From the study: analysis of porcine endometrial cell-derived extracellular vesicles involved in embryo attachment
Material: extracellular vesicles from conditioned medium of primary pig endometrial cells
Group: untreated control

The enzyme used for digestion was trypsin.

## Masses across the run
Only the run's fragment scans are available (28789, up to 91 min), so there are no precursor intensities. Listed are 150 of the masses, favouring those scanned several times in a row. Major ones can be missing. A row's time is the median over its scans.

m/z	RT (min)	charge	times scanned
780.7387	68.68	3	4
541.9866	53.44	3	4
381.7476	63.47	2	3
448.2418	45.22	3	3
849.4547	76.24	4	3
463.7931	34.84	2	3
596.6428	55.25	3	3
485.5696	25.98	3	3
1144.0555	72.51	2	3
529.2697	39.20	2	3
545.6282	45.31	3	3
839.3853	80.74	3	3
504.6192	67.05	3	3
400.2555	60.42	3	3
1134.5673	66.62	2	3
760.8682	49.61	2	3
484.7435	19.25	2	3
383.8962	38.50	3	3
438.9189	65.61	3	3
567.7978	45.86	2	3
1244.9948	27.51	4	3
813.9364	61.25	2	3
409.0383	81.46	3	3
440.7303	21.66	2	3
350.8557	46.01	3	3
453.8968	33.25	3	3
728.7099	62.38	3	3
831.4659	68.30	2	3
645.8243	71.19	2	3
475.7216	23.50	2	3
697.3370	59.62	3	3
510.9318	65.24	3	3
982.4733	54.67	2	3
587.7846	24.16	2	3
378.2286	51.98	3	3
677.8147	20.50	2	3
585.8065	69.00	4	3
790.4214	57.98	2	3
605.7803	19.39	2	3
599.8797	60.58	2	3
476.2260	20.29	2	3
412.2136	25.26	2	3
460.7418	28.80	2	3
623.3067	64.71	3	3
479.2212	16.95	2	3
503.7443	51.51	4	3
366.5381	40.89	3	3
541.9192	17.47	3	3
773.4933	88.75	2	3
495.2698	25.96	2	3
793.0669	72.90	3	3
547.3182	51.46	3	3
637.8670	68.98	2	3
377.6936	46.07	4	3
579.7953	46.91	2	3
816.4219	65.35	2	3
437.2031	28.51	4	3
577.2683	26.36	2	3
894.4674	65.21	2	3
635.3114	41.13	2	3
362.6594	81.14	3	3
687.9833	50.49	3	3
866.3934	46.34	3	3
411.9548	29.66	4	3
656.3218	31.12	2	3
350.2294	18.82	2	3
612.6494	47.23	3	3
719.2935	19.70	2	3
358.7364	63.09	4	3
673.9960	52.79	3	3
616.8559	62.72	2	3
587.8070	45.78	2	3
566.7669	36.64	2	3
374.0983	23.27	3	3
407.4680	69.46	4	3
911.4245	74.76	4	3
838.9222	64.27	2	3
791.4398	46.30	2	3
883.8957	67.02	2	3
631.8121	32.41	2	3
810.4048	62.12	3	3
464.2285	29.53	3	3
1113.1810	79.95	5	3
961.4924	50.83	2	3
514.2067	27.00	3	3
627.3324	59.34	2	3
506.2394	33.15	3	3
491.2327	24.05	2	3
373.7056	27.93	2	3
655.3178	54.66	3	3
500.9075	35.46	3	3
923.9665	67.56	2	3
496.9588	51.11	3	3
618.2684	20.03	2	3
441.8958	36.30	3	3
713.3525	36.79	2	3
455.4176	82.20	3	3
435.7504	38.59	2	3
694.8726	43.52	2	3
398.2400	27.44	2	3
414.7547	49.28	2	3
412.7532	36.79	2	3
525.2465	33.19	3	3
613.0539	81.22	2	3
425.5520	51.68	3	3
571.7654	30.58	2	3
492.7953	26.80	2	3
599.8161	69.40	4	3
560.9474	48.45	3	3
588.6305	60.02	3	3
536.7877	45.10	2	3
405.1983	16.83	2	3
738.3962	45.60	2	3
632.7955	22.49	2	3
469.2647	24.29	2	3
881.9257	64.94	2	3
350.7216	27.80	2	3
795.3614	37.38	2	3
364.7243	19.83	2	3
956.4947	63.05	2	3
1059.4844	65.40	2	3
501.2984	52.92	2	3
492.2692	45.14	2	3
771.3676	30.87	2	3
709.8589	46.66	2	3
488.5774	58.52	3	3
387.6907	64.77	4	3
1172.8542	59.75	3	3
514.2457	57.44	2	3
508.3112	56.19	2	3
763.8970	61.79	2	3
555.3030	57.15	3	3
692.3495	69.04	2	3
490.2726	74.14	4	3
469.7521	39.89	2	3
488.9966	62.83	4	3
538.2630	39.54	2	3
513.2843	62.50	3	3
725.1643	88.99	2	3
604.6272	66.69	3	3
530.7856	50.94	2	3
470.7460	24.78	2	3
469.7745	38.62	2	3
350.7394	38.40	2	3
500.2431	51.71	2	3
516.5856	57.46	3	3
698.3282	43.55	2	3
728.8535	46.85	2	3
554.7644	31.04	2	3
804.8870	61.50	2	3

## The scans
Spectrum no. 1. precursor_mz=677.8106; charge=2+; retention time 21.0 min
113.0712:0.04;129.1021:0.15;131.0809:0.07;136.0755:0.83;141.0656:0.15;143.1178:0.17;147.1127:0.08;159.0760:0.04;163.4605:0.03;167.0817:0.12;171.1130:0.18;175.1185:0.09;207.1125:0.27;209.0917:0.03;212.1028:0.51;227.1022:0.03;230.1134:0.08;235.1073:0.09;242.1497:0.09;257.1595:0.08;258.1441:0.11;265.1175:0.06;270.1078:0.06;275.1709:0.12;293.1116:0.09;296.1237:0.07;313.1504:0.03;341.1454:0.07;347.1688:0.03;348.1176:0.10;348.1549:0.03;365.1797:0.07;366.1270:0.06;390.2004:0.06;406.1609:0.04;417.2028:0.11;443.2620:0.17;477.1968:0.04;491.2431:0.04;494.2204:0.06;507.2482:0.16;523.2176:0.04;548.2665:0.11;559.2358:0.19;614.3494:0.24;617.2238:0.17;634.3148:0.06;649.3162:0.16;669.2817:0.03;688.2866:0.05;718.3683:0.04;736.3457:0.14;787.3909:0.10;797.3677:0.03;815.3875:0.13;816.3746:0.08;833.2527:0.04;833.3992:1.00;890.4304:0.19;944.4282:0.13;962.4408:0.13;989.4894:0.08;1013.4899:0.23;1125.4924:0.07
Peak annotations: 129.1021 is y1-H2O, 131.0809 is a2, 136.0755 is immonium Y, 141.0656 is b2-H2O, 147.1127 is y1, 159.0760 is b2, 207.1125 is AY-CO internal, 209.0917 is EP-H2O internal, 212.1028 is b3-H2O, 227.1022 is EP internal, 230.1134 is b3, 235.1073 is AY internal, 257.1595 is y2-H2O, 258.1441 is y2-NH3, 265.1175 is YE-CO internal, 275.1709 is y2, 293.1116 is YE internal, 390.2004 is y3, 417.2028 is y8++, 477.1968 is YEPS internal, 491.2431 is y4, 548.2665 is y5, 559.2358 is PSTGTD internal, 649.3162 is y6, 688.2866 is b7-H2O, 736.3457 is y7, 815.3875 is y8-H2O, 816.3746 is y8-NH3, 833.3992 is y8, 944.4282 is y9-H2O, 962.4408 is y9
Peptide call: GTAYEPSTGTDQK
Reliability: almost certain, 99%
Source protein: CD5 molecule like (CD5L, F1RN76)

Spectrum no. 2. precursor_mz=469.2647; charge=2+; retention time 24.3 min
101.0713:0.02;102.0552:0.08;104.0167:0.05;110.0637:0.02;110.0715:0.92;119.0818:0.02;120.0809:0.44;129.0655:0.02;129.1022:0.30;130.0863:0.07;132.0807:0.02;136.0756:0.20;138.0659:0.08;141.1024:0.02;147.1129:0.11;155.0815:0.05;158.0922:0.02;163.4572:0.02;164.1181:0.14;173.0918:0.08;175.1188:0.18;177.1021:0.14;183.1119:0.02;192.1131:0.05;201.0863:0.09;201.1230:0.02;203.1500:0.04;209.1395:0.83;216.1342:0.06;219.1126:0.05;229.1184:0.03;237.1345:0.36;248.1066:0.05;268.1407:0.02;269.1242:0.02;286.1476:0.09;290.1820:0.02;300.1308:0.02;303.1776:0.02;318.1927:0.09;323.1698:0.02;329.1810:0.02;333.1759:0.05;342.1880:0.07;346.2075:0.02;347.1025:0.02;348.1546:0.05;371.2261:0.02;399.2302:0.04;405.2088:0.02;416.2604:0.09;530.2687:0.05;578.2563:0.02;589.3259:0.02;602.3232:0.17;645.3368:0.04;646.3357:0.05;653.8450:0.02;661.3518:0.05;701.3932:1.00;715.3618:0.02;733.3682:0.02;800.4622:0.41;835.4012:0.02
Peak annotations: 101.0713 is immonium Q, 102.0552 is immonium E, 110.0715 is immonium H, 158.0922 is y1-NH3, 175.1188 is y1, 209.1395 is a2, 237.1345 is b2, 286.1476 is y2-NH3, 303.1776 is y2, 318.1927 is b3-H2O, 399.2302 is y3-NH3, 416.2604 is y3, 602.3232 is y5, 701.3932 is y6, 800.4622 is y7
Peptide call: HVVGEIQR
Reliability: almost certain, 99%
Source protein: Galactokinase (GALK1, A0A5G2QDU1)

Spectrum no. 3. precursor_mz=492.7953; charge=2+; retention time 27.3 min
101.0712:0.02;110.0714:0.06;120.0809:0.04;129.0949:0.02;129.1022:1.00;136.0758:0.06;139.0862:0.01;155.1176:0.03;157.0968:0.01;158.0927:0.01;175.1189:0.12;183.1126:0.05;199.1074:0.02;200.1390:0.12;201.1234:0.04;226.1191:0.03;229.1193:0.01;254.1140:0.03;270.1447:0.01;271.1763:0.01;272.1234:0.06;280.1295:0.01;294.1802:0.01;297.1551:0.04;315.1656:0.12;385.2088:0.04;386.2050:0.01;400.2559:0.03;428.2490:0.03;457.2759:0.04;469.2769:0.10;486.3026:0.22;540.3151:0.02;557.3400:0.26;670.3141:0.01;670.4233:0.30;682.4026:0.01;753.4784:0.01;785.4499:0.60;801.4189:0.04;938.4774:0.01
Peak annotations: 158.0927 is y1-NH3, 175.1189 is y1, 183.1126 is b2-NH3, 199.1074 is PT internal, 200.1390 is b2, 201.1234 is DI-CO internal, 229.1193 is DI internal, 270.1447 is APT internal, 271.1763 is y2-NH3, 297.1551 is b3-H2O, 315.1656 is b3, 400.2559 is a4, 428.2490 is b4, 457.2759 is y8++, 469.2769 is y4-NH3, 486.3026 is y4, 540.3151 is y5-NH3, 557.3400 is y5, 670.4233 is y6, 785.4499 is y7
Peptide call: AKDIAPTLR
Reliability: almost certain, 99%
Source protein: Haptoglobin (HP, Q8SPS7)

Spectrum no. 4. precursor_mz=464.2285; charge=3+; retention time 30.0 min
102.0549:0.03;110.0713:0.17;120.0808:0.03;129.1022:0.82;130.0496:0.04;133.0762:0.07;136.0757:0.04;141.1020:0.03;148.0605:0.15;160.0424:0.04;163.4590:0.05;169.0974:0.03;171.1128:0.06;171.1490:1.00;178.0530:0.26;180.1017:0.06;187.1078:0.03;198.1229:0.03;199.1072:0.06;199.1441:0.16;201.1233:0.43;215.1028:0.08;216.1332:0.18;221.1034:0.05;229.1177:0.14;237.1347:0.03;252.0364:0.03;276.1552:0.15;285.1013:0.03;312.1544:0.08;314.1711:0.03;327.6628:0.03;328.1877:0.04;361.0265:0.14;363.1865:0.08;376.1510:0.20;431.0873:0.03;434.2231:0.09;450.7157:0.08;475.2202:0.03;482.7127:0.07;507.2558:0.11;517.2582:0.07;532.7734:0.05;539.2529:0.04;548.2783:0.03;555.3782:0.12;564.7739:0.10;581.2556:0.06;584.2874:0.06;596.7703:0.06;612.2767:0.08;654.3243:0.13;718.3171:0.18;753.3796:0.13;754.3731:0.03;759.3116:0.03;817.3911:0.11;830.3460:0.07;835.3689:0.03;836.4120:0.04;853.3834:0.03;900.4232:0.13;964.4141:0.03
Peak annotations: 102.0549 is immonium E, 110.0713 is immonium H, 130.0496 is y1-H2O, 148.0605 is y1, 171.1490 is a2, 199.1441 is b2, 276.1552 is y2, 314.1711 is b3, 328.1877 is VDL internal, 363.1865 is y3, 376.1510 is DLM(ox) internal, 434.2231 is y4, 450.7157 is y8-CH4SO++, 475.2202 is VDLM(ox) internal, 482.7127 is y8++, 507.2558 is y9-CH4SO++, 517.2582 is y5-CH4SO, 539.2529 is y9++, 564.7739 is y10-CH4SO++, 581.2556 is y5, 596.7703 is y10++, 718.3171 is y6, 817.3911 is y7, 900.4232 is y8-CH4SO, 964.4141 is y8
Peptide call: VVDLM(ox)VHM(ox)ASKE
Reliability: almost certain, 99%
Source protein: Glyceraldehyde-3-phosphate dehydrogenase (GAPDH, P00355)

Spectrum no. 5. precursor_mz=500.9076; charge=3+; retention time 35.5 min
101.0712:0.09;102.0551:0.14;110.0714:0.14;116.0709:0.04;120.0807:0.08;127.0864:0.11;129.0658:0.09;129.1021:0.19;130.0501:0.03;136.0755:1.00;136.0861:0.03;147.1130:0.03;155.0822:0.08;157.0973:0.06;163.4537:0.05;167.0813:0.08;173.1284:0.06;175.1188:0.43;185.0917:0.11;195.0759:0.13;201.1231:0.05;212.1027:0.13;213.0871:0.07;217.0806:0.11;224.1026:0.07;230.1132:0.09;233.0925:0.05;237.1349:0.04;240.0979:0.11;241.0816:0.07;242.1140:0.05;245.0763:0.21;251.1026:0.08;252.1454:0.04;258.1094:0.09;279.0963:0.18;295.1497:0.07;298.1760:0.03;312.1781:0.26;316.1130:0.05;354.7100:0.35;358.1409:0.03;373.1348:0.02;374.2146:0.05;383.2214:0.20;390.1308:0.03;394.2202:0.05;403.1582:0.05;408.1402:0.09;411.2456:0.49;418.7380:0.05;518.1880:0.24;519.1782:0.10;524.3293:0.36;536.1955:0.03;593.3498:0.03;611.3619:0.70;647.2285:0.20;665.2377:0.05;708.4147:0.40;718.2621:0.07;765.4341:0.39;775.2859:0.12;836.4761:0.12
Peak annotations: 101.0712 is a1, 102.0551 is immonium E, 110.0714 is immonium H, 127.0864 is GP-CO internal, 129.0658 is AG internal, 136.0755 is immonium Y, 155.0822 is GP internal, 157.0973 is PS-CO internal, 167.0813 is PS-H2O internal, 173.1284 is SI-CO internal, 175.1188 is y1, 185.0917 is PS internal, 201.1231 is SI internal, 217.0806 is DE-CO internal, 224.1026 is GPS-H2O internal, 230.1132 is a2, 237.1349 is VH internal, 240.0979 is b2-H2O, 241.0816 is b2-NH3, 242.1140 is GPS internal, 245.0763 is DE internal, 251.1026 is YD-CO internal, 258.1094 is b2, 279.0963 is YD internal, 295.1497 is y2-NH3, 298.1760 is PSI internal, 312.1781 is y2, 316.1130 is DEA internal, 354.7100 is y6++, 373.1348 is DEAG internal, 374.2146 is y7-H2O++, 383.2214 is y7++, 390.1308 is EYD-H2O internal, 394.2202 is y3-NH3, 403.1582 is b3-H2O, 408.1402 is EYD internal, 411.2456 is y3, 418.7380 is y8++, 518.1880 is b4-H2O, 519.1782 is b4-NH3, 524.3293 is y4, 536.1955 is b4, 593.3498 is y5-H2O, 611.3619 is y5, 647.2285 is b5-H2O, 665.2377 is b5, 708.4147 is y6, 718.2621 is b6-H2O, 765.4341 is y7, 775.2859 is b7-H2O, 836.4761 is y8
Peptide call: QEYDEAGPSIVHR
Reliability: almost certain, 99%
Source protein: Actin, alpha skeletal muscle (ACTA1, P68137)

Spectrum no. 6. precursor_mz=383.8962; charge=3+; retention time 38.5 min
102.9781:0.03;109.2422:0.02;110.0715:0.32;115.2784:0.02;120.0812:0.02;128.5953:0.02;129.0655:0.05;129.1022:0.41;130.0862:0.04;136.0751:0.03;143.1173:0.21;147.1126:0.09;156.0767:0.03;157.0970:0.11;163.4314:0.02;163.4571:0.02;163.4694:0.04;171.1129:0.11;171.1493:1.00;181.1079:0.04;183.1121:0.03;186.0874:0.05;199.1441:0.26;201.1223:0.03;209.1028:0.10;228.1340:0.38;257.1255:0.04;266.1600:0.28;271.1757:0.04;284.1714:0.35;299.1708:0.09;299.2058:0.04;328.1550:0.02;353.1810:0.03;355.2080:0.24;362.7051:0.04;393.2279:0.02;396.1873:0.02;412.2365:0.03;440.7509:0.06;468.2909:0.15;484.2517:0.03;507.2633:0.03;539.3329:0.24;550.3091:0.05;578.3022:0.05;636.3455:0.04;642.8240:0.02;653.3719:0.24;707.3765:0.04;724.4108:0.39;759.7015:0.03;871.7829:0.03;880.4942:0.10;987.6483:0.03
Peak annotations: 110.0715 is immonium H, 129.0655 is AG internal, 129.1022 is y1-H2O, 130.0862 is y1-NH3, 143.1173 is VA-CO internal, 147.1126 is y1, 157.0970 is GV internal, 171.1129 is VA internal, 171.1493 is a2, 181.1079 is AH-CO internal, 186.0874 is AN internal, 199.1441 is b2, 209.1028 is AH internal, 228.1340 is VAG internal, 257.1255 is ANA internal, 266.1600 is y2-H2O, 284.1714 is y2, 299.1708 is NAL internal, 355.2080 is y3, 362.7051 is y7++, 412.2365 is y8++, 440.7509 is y9++, 468.2909 is y4, 539.3329 is y5, 636.3455 is y6-NH3, 653.3719 is y6, 707.3765 is y7-NH3, 724.4108 is y7, 880.4942 is y9
Peptide call: VVAGVANALAHK
Reliability: almost certain, 99%
Source protein: Hemoglobin subunit beta (HBB, P02067) (or a close relative)

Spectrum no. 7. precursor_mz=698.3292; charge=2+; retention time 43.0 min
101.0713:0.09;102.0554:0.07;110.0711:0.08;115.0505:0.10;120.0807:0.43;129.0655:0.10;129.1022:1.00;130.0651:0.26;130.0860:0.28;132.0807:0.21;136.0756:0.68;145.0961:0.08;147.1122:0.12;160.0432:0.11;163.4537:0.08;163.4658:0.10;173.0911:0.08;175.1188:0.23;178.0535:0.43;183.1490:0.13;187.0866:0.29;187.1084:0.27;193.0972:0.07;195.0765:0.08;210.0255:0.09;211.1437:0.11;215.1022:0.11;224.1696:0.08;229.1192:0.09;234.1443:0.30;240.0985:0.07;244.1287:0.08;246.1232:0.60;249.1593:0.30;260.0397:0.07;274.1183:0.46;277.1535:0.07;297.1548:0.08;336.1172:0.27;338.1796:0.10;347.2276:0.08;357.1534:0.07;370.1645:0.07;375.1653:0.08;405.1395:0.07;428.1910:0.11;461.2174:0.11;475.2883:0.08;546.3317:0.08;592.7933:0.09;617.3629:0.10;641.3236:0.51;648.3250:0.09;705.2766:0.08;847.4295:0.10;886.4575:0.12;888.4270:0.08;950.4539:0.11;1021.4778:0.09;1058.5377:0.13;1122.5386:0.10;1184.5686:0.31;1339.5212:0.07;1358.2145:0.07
Peak annotations: 101.0713 is immonium Q, 129.1022 is y1-H2O, 130.0860 is y1-NH3, 147.1122 is y1, 234.1443 is y2, 244.1287 is TAA internal, 246.1232 is a2, 274.1183 is b2, 347.2276 is y3, 357.1534 is b3-H2O, 375.1653 is b3, 405.1395 is AADM(ox) internal, 428.1910 is b4-H2O, 475.2883 is y4, 546.3317 is y5, 617.3629 is y6, 886.4575 is y9-CH4SO, 950.4539 is y9, 1021.4778 is y10, 1058.5377 is y11-CH4SO, 1122.5386 is y11
Peptide call: SWTAADM(ox)AAQISK
Reliability: highly likely, 90%
Source protein: a variant or close relative of MHC class I antigen (SLA-2, A1YH82)

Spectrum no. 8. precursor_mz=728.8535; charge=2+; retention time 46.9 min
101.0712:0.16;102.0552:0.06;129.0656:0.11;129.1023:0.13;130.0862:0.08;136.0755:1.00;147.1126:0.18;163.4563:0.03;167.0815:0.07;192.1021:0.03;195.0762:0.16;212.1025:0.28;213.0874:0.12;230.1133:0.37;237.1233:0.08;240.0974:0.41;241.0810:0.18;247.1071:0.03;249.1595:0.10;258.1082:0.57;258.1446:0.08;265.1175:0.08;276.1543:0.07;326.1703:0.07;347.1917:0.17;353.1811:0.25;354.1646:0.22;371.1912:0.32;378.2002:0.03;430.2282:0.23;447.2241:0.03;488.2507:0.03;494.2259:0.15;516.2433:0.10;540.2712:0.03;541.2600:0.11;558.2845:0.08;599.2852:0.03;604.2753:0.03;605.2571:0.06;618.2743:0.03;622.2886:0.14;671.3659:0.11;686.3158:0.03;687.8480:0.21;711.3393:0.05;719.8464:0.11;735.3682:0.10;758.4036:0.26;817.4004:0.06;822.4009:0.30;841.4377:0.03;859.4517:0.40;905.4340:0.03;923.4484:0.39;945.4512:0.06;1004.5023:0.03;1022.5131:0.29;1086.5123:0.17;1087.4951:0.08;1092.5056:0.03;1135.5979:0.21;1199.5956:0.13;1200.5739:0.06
Peak annotations: 101.0712 is a1, 102.0552 is immonium E, 129.1023 is y1-H2O, 130.0862 is y1-NH3, 136.0755 is immonium Y, 147.1126 is y1, 230.1133 is a2, 237.1233 is YT-CO internal, 240.0974 is b2-H2O, 241.0810 is b2-NH3, 247.1071 is YT-H2O internal, 258.1082 is b2, 258.1446 is y2-H2O, 265.1175 is YT internal, 276.1543 is y2, 347.1917 is y3, 353.1811 is b3-H2O, 354.1646 is b3-NH3, 371.1912 is b3, 378.2002 is LYT internal, 430.2282 is y4-CH4SO, 494.2259 is y4, 516.2433 is b4-H2O, 558.2845 is y5-CH4SO, 604.2753 is y5-H2O, 605.2571 is y5-NH3, 618.2743 is b5-NH3, 622.2886 is y5, 671.3659 is y6-CH4SO, 719.8464 is parent-H2O++, 735.3682 is y6, 758.4036 is y7-CH4SO, 817.4004 is b7-H2O, 822.4009 is y7, 859.4517 is y8-CH4SO, 905.4340 is y8-H2O, 923.4484 is y8, 1022.5131 is y9-CH4SO, 1086.5123 is y9, 1092.5056 is b9-H2O, 1135.5979 is y10-CH4SO, 1199.5956 is y10
Peptide call: QELYTSLQM(ox)AEK
Reliability: almost certain, 99%
Source protein: Clusterin (CLU, Q29549)

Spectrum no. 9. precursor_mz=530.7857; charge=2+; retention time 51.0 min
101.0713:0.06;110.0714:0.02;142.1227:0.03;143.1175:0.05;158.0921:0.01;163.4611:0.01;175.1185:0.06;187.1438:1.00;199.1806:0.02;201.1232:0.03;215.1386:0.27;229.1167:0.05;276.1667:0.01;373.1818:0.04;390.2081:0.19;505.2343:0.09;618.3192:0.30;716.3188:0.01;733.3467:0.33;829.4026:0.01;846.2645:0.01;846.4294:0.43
Peak annotations: 158.0921 is y1-NH3, 175.1185 is y1, 187.1438 is a2, 201.1232 is LD-CO internal, 215.1386 is b2, 229.1167 is LD internal, 276.1667 is y2, 373.1818 is y3-NH3, 390.2081 is y3, 505.2343 is y4, 618.3192 is y5, 716.3188 is y6-NH3, 733.3467 is y6, 829.4026 is y7-NH3, 846.4294 is y7
Peptide call: TLLDIDNTR
Reliability: almost certain, 99%
Source protein: Keratin, type I cytoskeletal 9 (KRT9, P35527, Homo sapiens) (or a close relative), a common contaminant

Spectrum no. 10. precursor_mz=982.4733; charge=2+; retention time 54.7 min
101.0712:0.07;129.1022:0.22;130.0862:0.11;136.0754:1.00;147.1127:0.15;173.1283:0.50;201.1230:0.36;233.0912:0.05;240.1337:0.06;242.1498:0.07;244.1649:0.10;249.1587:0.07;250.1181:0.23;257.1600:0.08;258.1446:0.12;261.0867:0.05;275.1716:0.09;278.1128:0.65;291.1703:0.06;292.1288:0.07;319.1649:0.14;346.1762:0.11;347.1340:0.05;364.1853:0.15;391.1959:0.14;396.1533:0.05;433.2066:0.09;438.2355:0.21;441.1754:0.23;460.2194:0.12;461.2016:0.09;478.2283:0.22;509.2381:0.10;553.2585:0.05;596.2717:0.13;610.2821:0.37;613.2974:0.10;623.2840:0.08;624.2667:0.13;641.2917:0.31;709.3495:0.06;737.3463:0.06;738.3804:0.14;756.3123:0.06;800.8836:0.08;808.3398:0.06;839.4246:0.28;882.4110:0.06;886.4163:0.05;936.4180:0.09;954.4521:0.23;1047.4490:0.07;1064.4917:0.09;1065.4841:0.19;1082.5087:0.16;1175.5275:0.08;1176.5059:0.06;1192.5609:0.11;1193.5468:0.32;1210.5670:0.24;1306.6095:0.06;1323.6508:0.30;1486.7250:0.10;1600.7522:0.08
Peak annotations: 101.0712 is immonium Q, 129.1022 is y1-H2O, 130.0862 is y1-NH3, 136.0754 is immonium Y, 147.1127 is y1, 173.1283 is a2, 201.1230 is b2, 242.1498 is IQ internal, 250.1181 is YN-CO internal, 257.1600 is y2-H2O, 258.1446 is y2-NH3, 275.1716 is y2, 278.1128 is YN internal, 292.1288 is YQ internal, 346.1762 is b3-H2O, 364.1853 is b3, 391.1959 is LYN internal, 438.2355 is y3, 441.1754 is YNY internal, 460.2194 is b4-H2O, 461.2016 is b4-NH3, 478.2283 is b4, 553.2585 is y4, 610.2821 is y5, 613.2974 is a5, 623.2840 is b5-H2O, 624.2667 is b5-NH3, 641.2917 is b5, 737.3463 is b6-NH3, 738.3804 is y6, 800.8836 is y13++, 839.4246 is y7, 882.4110 is y14++, 954.4521 is y8, 1064.4917 is y9-H2O, 1065.4841 is y9-NH3, 1082.5087 is y9, 1192.5609 is y10-H2O, 1193.5468 is y10-NH3, 1210.5670 is y10, 1323.6508 is y11, 1486.7250 is y12, 1600.7522 is y13
Peptide call: SLYNYIQQDTKGDYQK
Reliability: almost certain, 99%
Source protein: Annexin A2 (ANXA2, P19620)

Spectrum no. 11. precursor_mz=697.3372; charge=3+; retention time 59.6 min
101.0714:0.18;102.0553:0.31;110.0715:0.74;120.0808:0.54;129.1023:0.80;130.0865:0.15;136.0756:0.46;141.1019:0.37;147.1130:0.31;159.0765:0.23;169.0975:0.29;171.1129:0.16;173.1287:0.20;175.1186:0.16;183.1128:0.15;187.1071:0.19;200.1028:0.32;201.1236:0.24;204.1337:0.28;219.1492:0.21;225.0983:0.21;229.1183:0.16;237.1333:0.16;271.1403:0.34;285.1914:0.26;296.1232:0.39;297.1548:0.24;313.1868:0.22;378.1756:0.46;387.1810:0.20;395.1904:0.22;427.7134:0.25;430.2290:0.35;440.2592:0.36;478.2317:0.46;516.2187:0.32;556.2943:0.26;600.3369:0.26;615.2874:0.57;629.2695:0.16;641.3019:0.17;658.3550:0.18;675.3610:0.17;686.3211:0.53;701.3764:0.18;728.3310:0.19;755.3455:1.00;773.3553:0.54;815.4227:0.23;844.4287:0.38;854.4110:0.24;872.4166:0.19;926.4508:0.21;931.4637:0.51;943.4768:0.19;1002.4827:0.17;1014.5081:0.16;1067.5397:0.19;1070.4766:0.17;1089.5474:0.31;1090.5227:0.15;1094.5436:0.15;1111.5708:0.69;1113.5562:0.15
Peak annotations: 102.0553 is immonium E, 110.0715 is immonium H, 120.0808 is immonium F, 129.1023 is y1-H2O, 130.0865 is y1-NH3, 147.1130 is y1, 159.0765 is AS internal, 171.1129 is VA internal, 187.1071 is y2-NH3, 201.1236 is VE-CO internal, 204.1337 is y2, 225.0983 is b2, 229.1183 is VE internal, 237.1333 is HV internal, 285.1914 is y3-H2O, 378.1756 is b8-H2O++, 387.1810 is b8++, 427.7134 is b9-H2O++, 440.2592 is y4, 516.2187 is b5, 615.2874 is b6, 658.3550 is y6, 686.3211 is b7, 755.3455 is b8-H2O, 773.3553 is b8, 844.4287 is y8, 854.4110 is b9-H2O, 872.4166 is b9, 931.4637 is y9, 1002.4827 is y10, 1070.4766 is b11-H2O, 1089.5474 is y11
Peptide call: HSFSGVASVESASGEAFHVGK
Reliability: almost certain, 99%
Source protein: Alpha-2-HS-glycoprotein (AHSG, P29700)

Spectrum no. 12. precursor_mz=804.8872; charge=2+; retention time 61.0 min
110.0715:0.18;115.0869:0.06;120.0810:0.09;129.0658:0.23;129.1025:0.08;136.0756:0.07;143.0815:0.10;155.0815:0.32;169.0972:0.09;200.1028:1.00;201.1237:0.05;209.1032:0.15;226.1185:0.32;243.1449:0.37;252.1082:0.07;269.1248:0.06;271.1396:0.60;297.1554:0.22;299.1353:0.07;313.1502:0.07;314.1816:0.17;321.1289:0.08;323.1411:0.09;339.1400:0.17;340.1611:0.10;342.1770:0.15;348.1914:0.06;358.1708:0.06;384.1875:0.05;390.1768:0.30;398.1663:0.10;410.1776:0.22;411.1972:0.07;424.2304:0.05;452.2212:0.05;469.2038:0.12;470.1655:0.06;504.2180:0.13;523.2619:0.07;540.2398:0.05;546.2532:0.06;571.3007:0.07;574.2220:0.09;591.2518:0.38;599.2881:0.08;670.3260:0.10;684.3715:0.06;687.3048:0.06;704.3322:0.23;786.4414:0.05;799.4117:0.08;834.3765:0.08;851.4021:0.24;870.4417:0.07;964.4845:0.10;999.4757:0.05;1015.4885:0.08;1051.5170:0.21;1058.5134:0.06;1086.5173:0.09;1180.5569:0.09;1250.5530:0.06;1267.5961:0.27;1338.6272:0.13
Peak annotations: 110.0715 is immonium H, 115.0869 is AA-CO internal, 120.0810 is immonium F, 129.0658 is b2, 136.0756 is immonium Y, 143.0815 is AA internal, 200.1028 is b3, 201.1237 is SL internal, 209.1032 is HA internal, 243.1449 is a4, 252.1082 is NH internal, 271.1396 is b4, 314.1816 is a5, 321.1289 is SNH-H2O internal, 339.1400 is SNH internal, 342.1770 is b5, 348.1914 is SLF internal, 390.1768 is y3, 410.1776 is SNHA internal, 411.1972 is b6-H2O, 452.2212 is ISNH internal, 504.2180 is y4, 540.2398 is b7-H2O, 574.2220 is y5-NH3, 591.2518 is y5, 687.3048 is y6-NH3, 704.3322 is y6, 834.3765 is y7-NH3, 851.4021 is y7, 964.4845 is y8, 1051.5170 is y9, 1180.5569 is y10, 1250.5530 is y11-NH3, 1267.5961 is y11, 1338.6272 is y12
Peptide call: AGAAASESLFISNHAY
Reliability: almost certain, 99%
Source protein: Fructose-bisphosphate aldolase (ALDOA, A0A8D1HN75)

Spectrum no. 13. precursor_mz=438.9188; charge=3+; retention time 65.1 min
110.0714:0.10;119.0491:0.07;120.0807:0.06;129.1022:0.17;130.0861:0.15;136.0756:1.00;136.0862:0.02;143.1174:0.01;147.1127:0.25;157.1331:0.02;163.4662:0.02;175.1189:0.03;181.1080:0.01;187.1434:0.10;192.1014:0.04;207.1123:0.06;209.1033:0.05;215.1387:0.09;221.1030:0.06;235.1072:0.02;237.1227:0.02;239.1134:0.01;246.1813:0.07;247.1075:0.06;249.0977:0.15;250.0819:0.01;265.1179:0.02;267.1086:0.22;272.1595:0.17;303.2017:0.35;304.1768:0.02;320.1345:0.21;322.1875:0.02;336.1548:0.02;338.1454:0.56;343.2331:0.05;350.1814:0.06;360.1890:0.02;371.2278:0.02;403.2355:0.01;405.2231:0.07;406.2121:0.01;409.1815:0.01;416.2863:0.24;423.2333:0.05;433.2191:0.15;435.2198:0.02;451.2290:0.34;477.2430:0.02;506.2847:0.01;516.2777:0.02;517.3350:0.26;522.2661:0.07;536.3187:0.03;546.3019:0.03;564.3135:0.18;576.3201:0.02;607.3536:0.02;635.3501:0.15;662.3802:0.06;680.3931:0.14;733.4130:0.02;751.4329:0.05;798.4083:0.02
Peak annotations: 110.0714 is immonium H, 129.1022 is y1-H2O, 130.0861 is y1-NH3, 136.0756 is immonium Y, 147.1127 is y1, 181.1080 is HA-CO internal, 187.1434 is TL-CO internal, 207.1123 is AY-CO internal, 209.1033 is HA internal, 215.1387 is TL internal, 235.1072 is AY internal, 237.1227 is YT-CO internal, 239.1134 is a2, 246.1813 is y2, 247.1075 is YT-H2O internal, 249.0977 is b2-H2O, 265.1179 is YT internal, 267.1086 is b2, 272.1595 is TLG internal, 303.2017 is y3, 320.1345 is b3-H2O, 322.1875 is HAL internal, 336.1548 is AYT internal, 338.1454 is b3, 371.2278 is TLGV internal, 416.2863 is y4, 423.2333 is a4, 433.2191 is b4-H2O, 435.2198 is YTLG internal, 451.2290 is b4, 517.3350 is y5, 536.3187 is a5, 546.3019 is b5-H2O, 564.3135 is b5, 607.3536 is a6, 635.3501 is b6, 662.3802 is y6-H2O, 680.3931 is y6, 751.4329 is y7, 798.4083 is b7
Peptide call: EHALLAYTLGVK
Reliability: almost certain, 99%
Source protein: Elongation factor 1-alpha (EEF1A, Q0PY11)

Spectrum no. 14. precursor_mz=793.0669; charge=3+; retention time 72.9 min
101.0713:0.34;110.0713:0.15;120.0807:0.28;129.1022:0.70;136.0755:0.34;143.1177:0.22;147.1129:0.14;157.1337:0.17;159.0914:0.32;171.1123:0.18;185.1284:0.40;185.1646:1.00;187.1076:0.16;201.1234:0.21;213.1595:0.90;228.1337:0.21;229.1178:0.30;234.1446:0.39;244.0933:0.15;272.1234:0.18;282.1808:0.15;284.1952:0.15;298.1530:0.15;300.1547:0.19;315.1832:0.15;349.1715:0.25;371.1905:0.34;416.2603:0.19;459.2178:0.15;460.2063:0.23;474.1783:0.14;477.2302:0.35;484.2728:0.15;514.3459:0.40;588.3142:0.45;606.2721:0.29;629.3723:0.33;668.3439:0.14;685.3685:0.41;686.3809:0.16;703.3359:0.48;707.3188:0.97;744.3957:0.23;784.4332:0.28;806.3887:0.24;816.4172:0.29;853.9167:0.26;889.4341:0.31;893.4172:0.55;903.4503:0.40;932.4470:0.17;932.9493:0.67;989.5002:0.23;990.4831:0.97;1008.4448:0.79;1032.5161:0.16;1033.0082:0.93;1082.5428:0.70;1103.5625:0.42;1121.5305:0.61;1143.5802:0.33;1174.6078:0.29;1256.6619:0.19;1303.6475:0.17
Peak annotations: 101.0713 is immonium Q, 129.1022 is y1-H2O, 147.1129 is y1, 159.0914 is immonium W, 234.1446 is y2, 272.1234 is VDG internal, 284.1952 is GIL internal, 298.1530 is b2-NH3, 315.1832 is b2, 349.1715 is y3, 371.1905 is VDGV internal, 459.2178 is y4-H2O, 460.2063 is y4-NH3, 477.2302 is y4, 606.2721 is y5, 668.3439 is b6-NH3, 685.3685 is b6, 707.3188 is y6, 784.4332 is b7, 806.3887 is y7, 893.4172 is y8, 1008.4448 is y9, 1121.5305 is y10, 1143.5802 is b11, 1256.6619 is b12
Peptide call: WKVDGVVQSSGILDSVTEQDSK
Reliability: almost certain, 99%
Source protein: Ig-like domain-containing protein (A0A4X1W4H6)

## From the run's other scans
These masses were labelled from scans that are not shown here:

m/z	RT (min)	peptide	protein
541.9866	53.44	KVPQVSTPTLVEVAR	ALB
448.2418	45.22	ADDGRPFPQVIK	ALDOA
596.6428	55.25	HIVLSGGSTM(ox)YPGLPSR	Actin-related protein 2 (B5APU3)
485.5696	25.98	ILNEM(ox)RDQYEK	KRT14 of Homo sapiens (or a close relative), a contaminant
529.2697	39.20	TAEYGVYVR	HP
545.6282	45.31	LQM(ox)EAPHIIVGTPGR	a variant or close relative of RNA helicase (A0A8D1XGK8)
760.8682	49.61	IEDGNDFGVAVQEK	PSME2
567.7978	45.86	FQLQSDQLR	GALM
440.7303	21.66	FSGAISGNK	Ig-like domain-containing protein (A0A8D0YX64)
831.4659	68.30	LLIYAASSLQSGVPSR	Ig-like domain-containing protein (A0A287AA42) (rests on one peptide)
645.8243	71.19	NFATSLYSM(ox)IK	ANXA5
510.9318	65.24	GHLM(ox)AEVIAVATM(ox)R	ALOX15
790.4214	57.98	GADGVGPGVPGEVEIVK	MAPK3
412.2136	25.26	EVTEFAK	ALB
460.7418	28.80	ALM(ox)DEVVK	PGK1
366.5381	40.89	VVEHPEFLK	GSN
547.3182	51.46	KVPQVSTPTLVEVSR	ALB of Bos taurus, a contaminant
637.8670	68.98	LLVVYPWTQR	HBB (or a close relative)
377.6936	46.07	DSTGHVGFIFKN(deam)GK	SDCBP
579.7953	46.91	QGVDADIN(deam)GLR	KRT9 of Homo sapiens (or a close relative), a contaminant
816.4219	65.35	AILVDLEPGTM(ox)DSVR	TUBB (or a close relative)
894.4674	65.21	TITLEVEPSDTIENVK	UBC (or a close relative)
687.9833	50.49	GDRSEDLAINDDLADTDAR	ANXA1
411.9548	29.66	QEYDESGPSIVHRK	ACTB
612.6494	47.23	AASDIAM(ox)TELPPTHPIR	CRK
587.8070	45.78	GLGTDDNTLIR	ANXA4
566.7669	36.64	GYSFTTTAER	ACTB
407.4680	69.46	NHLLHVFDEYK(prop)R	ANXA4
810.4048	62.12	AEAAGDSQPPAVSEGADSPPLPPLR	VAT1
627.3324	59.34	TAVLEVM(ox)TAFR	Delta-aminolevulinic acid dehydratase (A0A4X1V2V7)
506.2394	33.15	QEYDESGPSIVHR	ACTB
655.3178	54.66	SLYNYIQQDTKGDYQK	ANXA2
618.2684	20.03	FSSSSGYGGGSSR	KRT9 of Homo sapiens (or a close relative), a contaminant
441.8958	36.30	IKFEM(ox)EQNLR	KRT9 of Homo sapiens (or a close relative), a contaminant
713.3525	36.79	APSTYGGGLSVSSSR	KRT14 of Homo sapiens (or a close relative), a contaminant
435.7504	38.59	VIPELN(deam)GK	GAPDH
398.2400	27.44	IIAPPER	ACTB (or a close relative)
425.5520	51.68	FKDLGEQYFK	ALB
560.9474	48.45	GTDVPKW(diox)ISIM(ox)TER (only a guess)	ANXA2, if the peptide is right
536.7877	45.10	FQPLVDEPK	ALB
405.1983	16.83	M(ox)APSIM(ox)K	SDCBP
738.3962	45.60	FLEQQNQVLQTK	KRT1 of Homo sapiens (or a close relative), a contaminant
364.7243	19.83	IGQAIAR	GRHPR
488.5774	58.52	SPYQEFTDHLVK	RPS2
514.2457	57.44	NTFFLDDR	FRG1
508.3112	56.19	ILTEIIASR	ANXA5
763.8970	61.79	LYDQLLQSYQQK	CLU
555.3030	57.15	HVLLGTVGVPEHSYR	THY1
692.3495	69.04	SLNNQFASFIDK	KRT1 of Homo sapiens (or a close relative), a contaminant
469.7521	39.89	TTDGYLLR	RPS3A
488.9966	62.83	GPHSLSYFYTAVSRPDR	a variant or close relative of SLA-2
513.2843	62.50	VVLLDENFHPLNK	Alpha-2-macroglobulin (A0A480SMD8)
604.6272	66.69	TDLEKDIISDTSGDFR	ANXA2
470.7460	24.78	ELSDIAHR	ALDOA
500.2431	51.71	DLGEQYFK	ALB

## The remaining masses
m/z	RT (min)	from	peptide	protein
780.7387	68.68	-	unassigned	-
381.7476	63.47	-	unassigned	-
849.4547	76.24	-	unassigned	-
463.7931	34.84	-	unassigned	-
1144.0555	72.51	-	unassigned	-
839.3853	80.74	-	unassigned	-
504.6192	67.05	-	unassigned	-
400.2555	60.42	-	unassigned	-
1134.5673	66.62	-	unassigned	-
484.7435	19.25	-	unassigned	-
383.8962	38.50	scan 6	VVAGVANALAHK	HBB (or a close relative)
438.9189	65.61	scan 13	EHALLAYTLGVK	EEF1A
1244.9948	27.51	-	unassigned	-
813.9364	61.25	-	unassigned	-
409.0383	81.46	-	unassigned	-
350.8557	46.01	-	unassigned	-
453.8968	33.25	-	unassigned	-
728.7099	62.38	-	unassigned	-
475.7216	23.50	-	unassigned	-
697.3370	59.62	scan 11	HSFSGVASVESASGEAFHVGK	AHSG
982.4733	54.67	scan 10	SLYNYIQQDTKGDYQK	ANXA2
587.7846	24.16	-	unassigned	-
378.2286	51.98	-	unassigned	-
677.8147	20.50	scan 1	GTAYEPSTGTDQK	CD5L
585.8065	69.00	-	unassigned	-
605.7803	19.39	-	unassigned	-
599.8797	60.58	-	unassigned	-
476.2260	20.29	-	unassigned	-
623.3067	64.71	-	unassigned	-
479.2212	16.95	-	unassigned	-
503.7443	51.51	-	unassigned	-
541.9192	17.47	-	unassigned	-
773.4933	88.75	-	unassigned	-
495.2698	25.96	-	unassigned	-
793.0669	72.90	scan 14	WKVDGVVQSSGILDSVTEQDSK	Ig-like domain-containing protein (A0A4X1W4H6)
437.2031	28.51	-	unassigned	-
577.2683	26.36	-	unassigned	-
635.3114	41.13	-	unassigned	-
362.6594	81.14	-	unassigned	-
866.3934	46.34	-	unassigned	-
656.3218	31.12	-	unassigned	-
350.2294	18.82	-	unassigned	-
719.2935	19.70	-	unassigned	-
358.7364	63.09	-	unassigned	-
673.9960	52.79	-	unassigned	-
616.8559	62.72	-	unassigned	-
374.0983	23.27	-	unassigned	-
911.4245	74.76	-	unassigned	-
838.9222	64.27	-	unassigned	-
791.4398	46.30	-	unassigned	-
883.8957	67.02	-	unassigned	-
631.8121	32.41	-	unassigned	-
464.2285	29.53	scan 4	VVDLM(ox)VHM(ox)ASKE	GAPDH
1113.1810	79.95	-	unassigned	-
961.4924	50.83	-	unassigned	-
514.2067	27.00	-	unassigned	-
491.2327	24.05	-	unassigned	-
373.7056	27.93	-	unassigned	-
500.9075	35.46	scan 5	QEYDEAGPSIVHR	ACTA1
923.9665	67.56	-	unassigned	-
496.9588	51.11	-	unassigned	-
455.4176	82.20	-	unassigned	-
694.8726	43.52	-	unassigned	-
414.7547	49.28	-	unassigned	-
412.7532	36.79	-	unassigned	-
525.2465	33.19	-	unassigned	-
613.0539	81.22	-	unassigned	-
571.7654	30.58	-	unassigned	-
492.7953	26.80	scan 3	AKDIAPTLR	HP
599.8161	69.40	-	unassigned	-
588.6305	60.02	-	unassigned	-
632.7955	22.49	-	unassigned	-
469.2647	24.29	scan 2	HVVGEIQR	GALK1
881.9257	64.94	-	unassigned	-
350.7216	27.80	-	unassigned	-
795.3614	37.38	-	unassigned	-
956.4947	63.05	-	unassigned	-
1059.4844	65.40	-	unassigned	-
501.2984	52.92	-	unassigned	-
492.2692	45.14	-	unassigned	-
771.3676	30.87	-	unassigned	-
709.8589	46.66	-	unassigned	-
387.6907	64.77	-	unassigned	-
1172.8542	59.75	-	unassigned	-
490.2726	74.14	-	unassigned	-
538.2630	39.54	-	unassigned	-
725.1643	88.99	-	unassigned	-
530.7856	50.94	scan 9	TLLDIDNTR	KRT9 of Homo sapiens (or a close relative), a contaminant
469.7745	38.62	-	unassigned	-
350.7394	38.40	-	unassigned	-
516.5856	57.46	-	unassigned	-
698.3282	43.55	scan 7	SWTAADM(ox)AAQISK	a variant or close relative of SLA-2
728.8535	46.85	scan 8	QELYTSLQM(ox)AEK	CLU
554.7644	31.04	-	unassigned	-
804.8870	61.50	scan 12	AGAAASESLFISNHAY	ALDOA

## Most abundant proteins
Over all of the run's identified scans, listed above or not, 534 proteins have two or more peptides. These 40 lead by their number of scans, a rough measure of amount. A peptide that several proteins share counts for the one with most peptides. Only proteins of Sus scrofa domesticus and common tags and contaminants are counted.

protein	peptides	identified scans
Actin, cytoplasmic 1 (ACTB, Q6QAQ1)	44	169
Annexin A2 (ANXA2, P19620)	42	163
Albumin (ALB, P08835)	54	157
Keratin, type II cytoskeletal 1 (KRT1, P04264, Homo sapiens), a common contaminant	42	116
Annexin (ANXA5, A0A8D0QF74)	34	110
Complement C3 (C3, P01025)	56	103
Glyceraldehyde-3-phosphate dehydrogenase (GAPDH, P00355)	22	86
Trypsin (P00761)	19	84
Fructose-bisphosphate aldolase (ALDOA, A0A8D1HN75)	30	80
Keratin, type I cytoskeletal 14 (KRT14, P02533, Homo sapiens), a common contaminant	33	79
Annexin A4 (ANXA4, P08132)	26	78
Alpha-2-macroglobulin (A0A480SMD8)	36	77
IgG heavy chain (IGHG, L8B0R9)	34	73
Keratin, type I cytoskeletal 9 (KRT9, P35527, Homo sapiens), a common contaminant	25	65
Hemoglobin subunit beta (HBB, P02067)	14	64
Annexin A1 (ANXA1, P19619)	25	61
Syndecan binding protein (SDCBP, A0A4X1SNY0)	20	53
Keratin, type I cytoskeletal 10 (KRT10, P13645, Homo sapiens), a common contaminant	26	52
MHC class I antigen (SLA-2, A1YH82)	31	50
Clusterin (CLU, Q29549)	19	50
Serotransferrin (TF, P09571)	33	47
RNA helicase (A0A8D1XGK8)	24	44
Alkaline phosphatase (ALPL, A0A8D1WF37)	23	43
Haptoglobin (HP, Q8SPS7)	16	43
Heat shock protein HSP 90-alpha (HSP90AA1, O02705)	30	41
Ig mu chain C region (A0A8D0WBN2)	23	39
Synaptic vesicle membrane protein VAT-1 homolog (VAT1, A0A8D0YLH0)	16	39
L-lactate dehydrogenase B chain (LDHB, P00336)	14	35
Erythrocyte band 7 integral membrane protein isoform a (STOM_tv1, K9J6J2)	14	34
Ceruloplasmin (I3VKE6)	20	33
Guanine nucleotide-binding protein G(s) subunit alpha (GNAS, P29797)	13	32
L-lactate dehydrogenase A chain (LDHA, P00339)	14	31
14-3-3 protein epsilon (CRK, A0A8D0U348)	12	30
Alpha-2-HS-glycoprotein (AHSG, P29700)	9	30
Apolipoprotein A-IV (APOA4, O46409)	19	28
Farnesyl pyrophosphate synthase (A0A481DNJ7)	12	28
Phosphoglycerate kinase 1 (PGK1, Q7SIB7)	18	27
Polyunsaturated fatty acid lipoxygenase ALOX15 (ALOX15, P16469)	17	27
Heat shock protein family A (Hsp70) member 8 (HSPA8, A0A286ZWK2)	17	27
Guanine nucleotide-binding protein G(i) subunit alpha-2 (GNAI2, Q06AS6)	15	27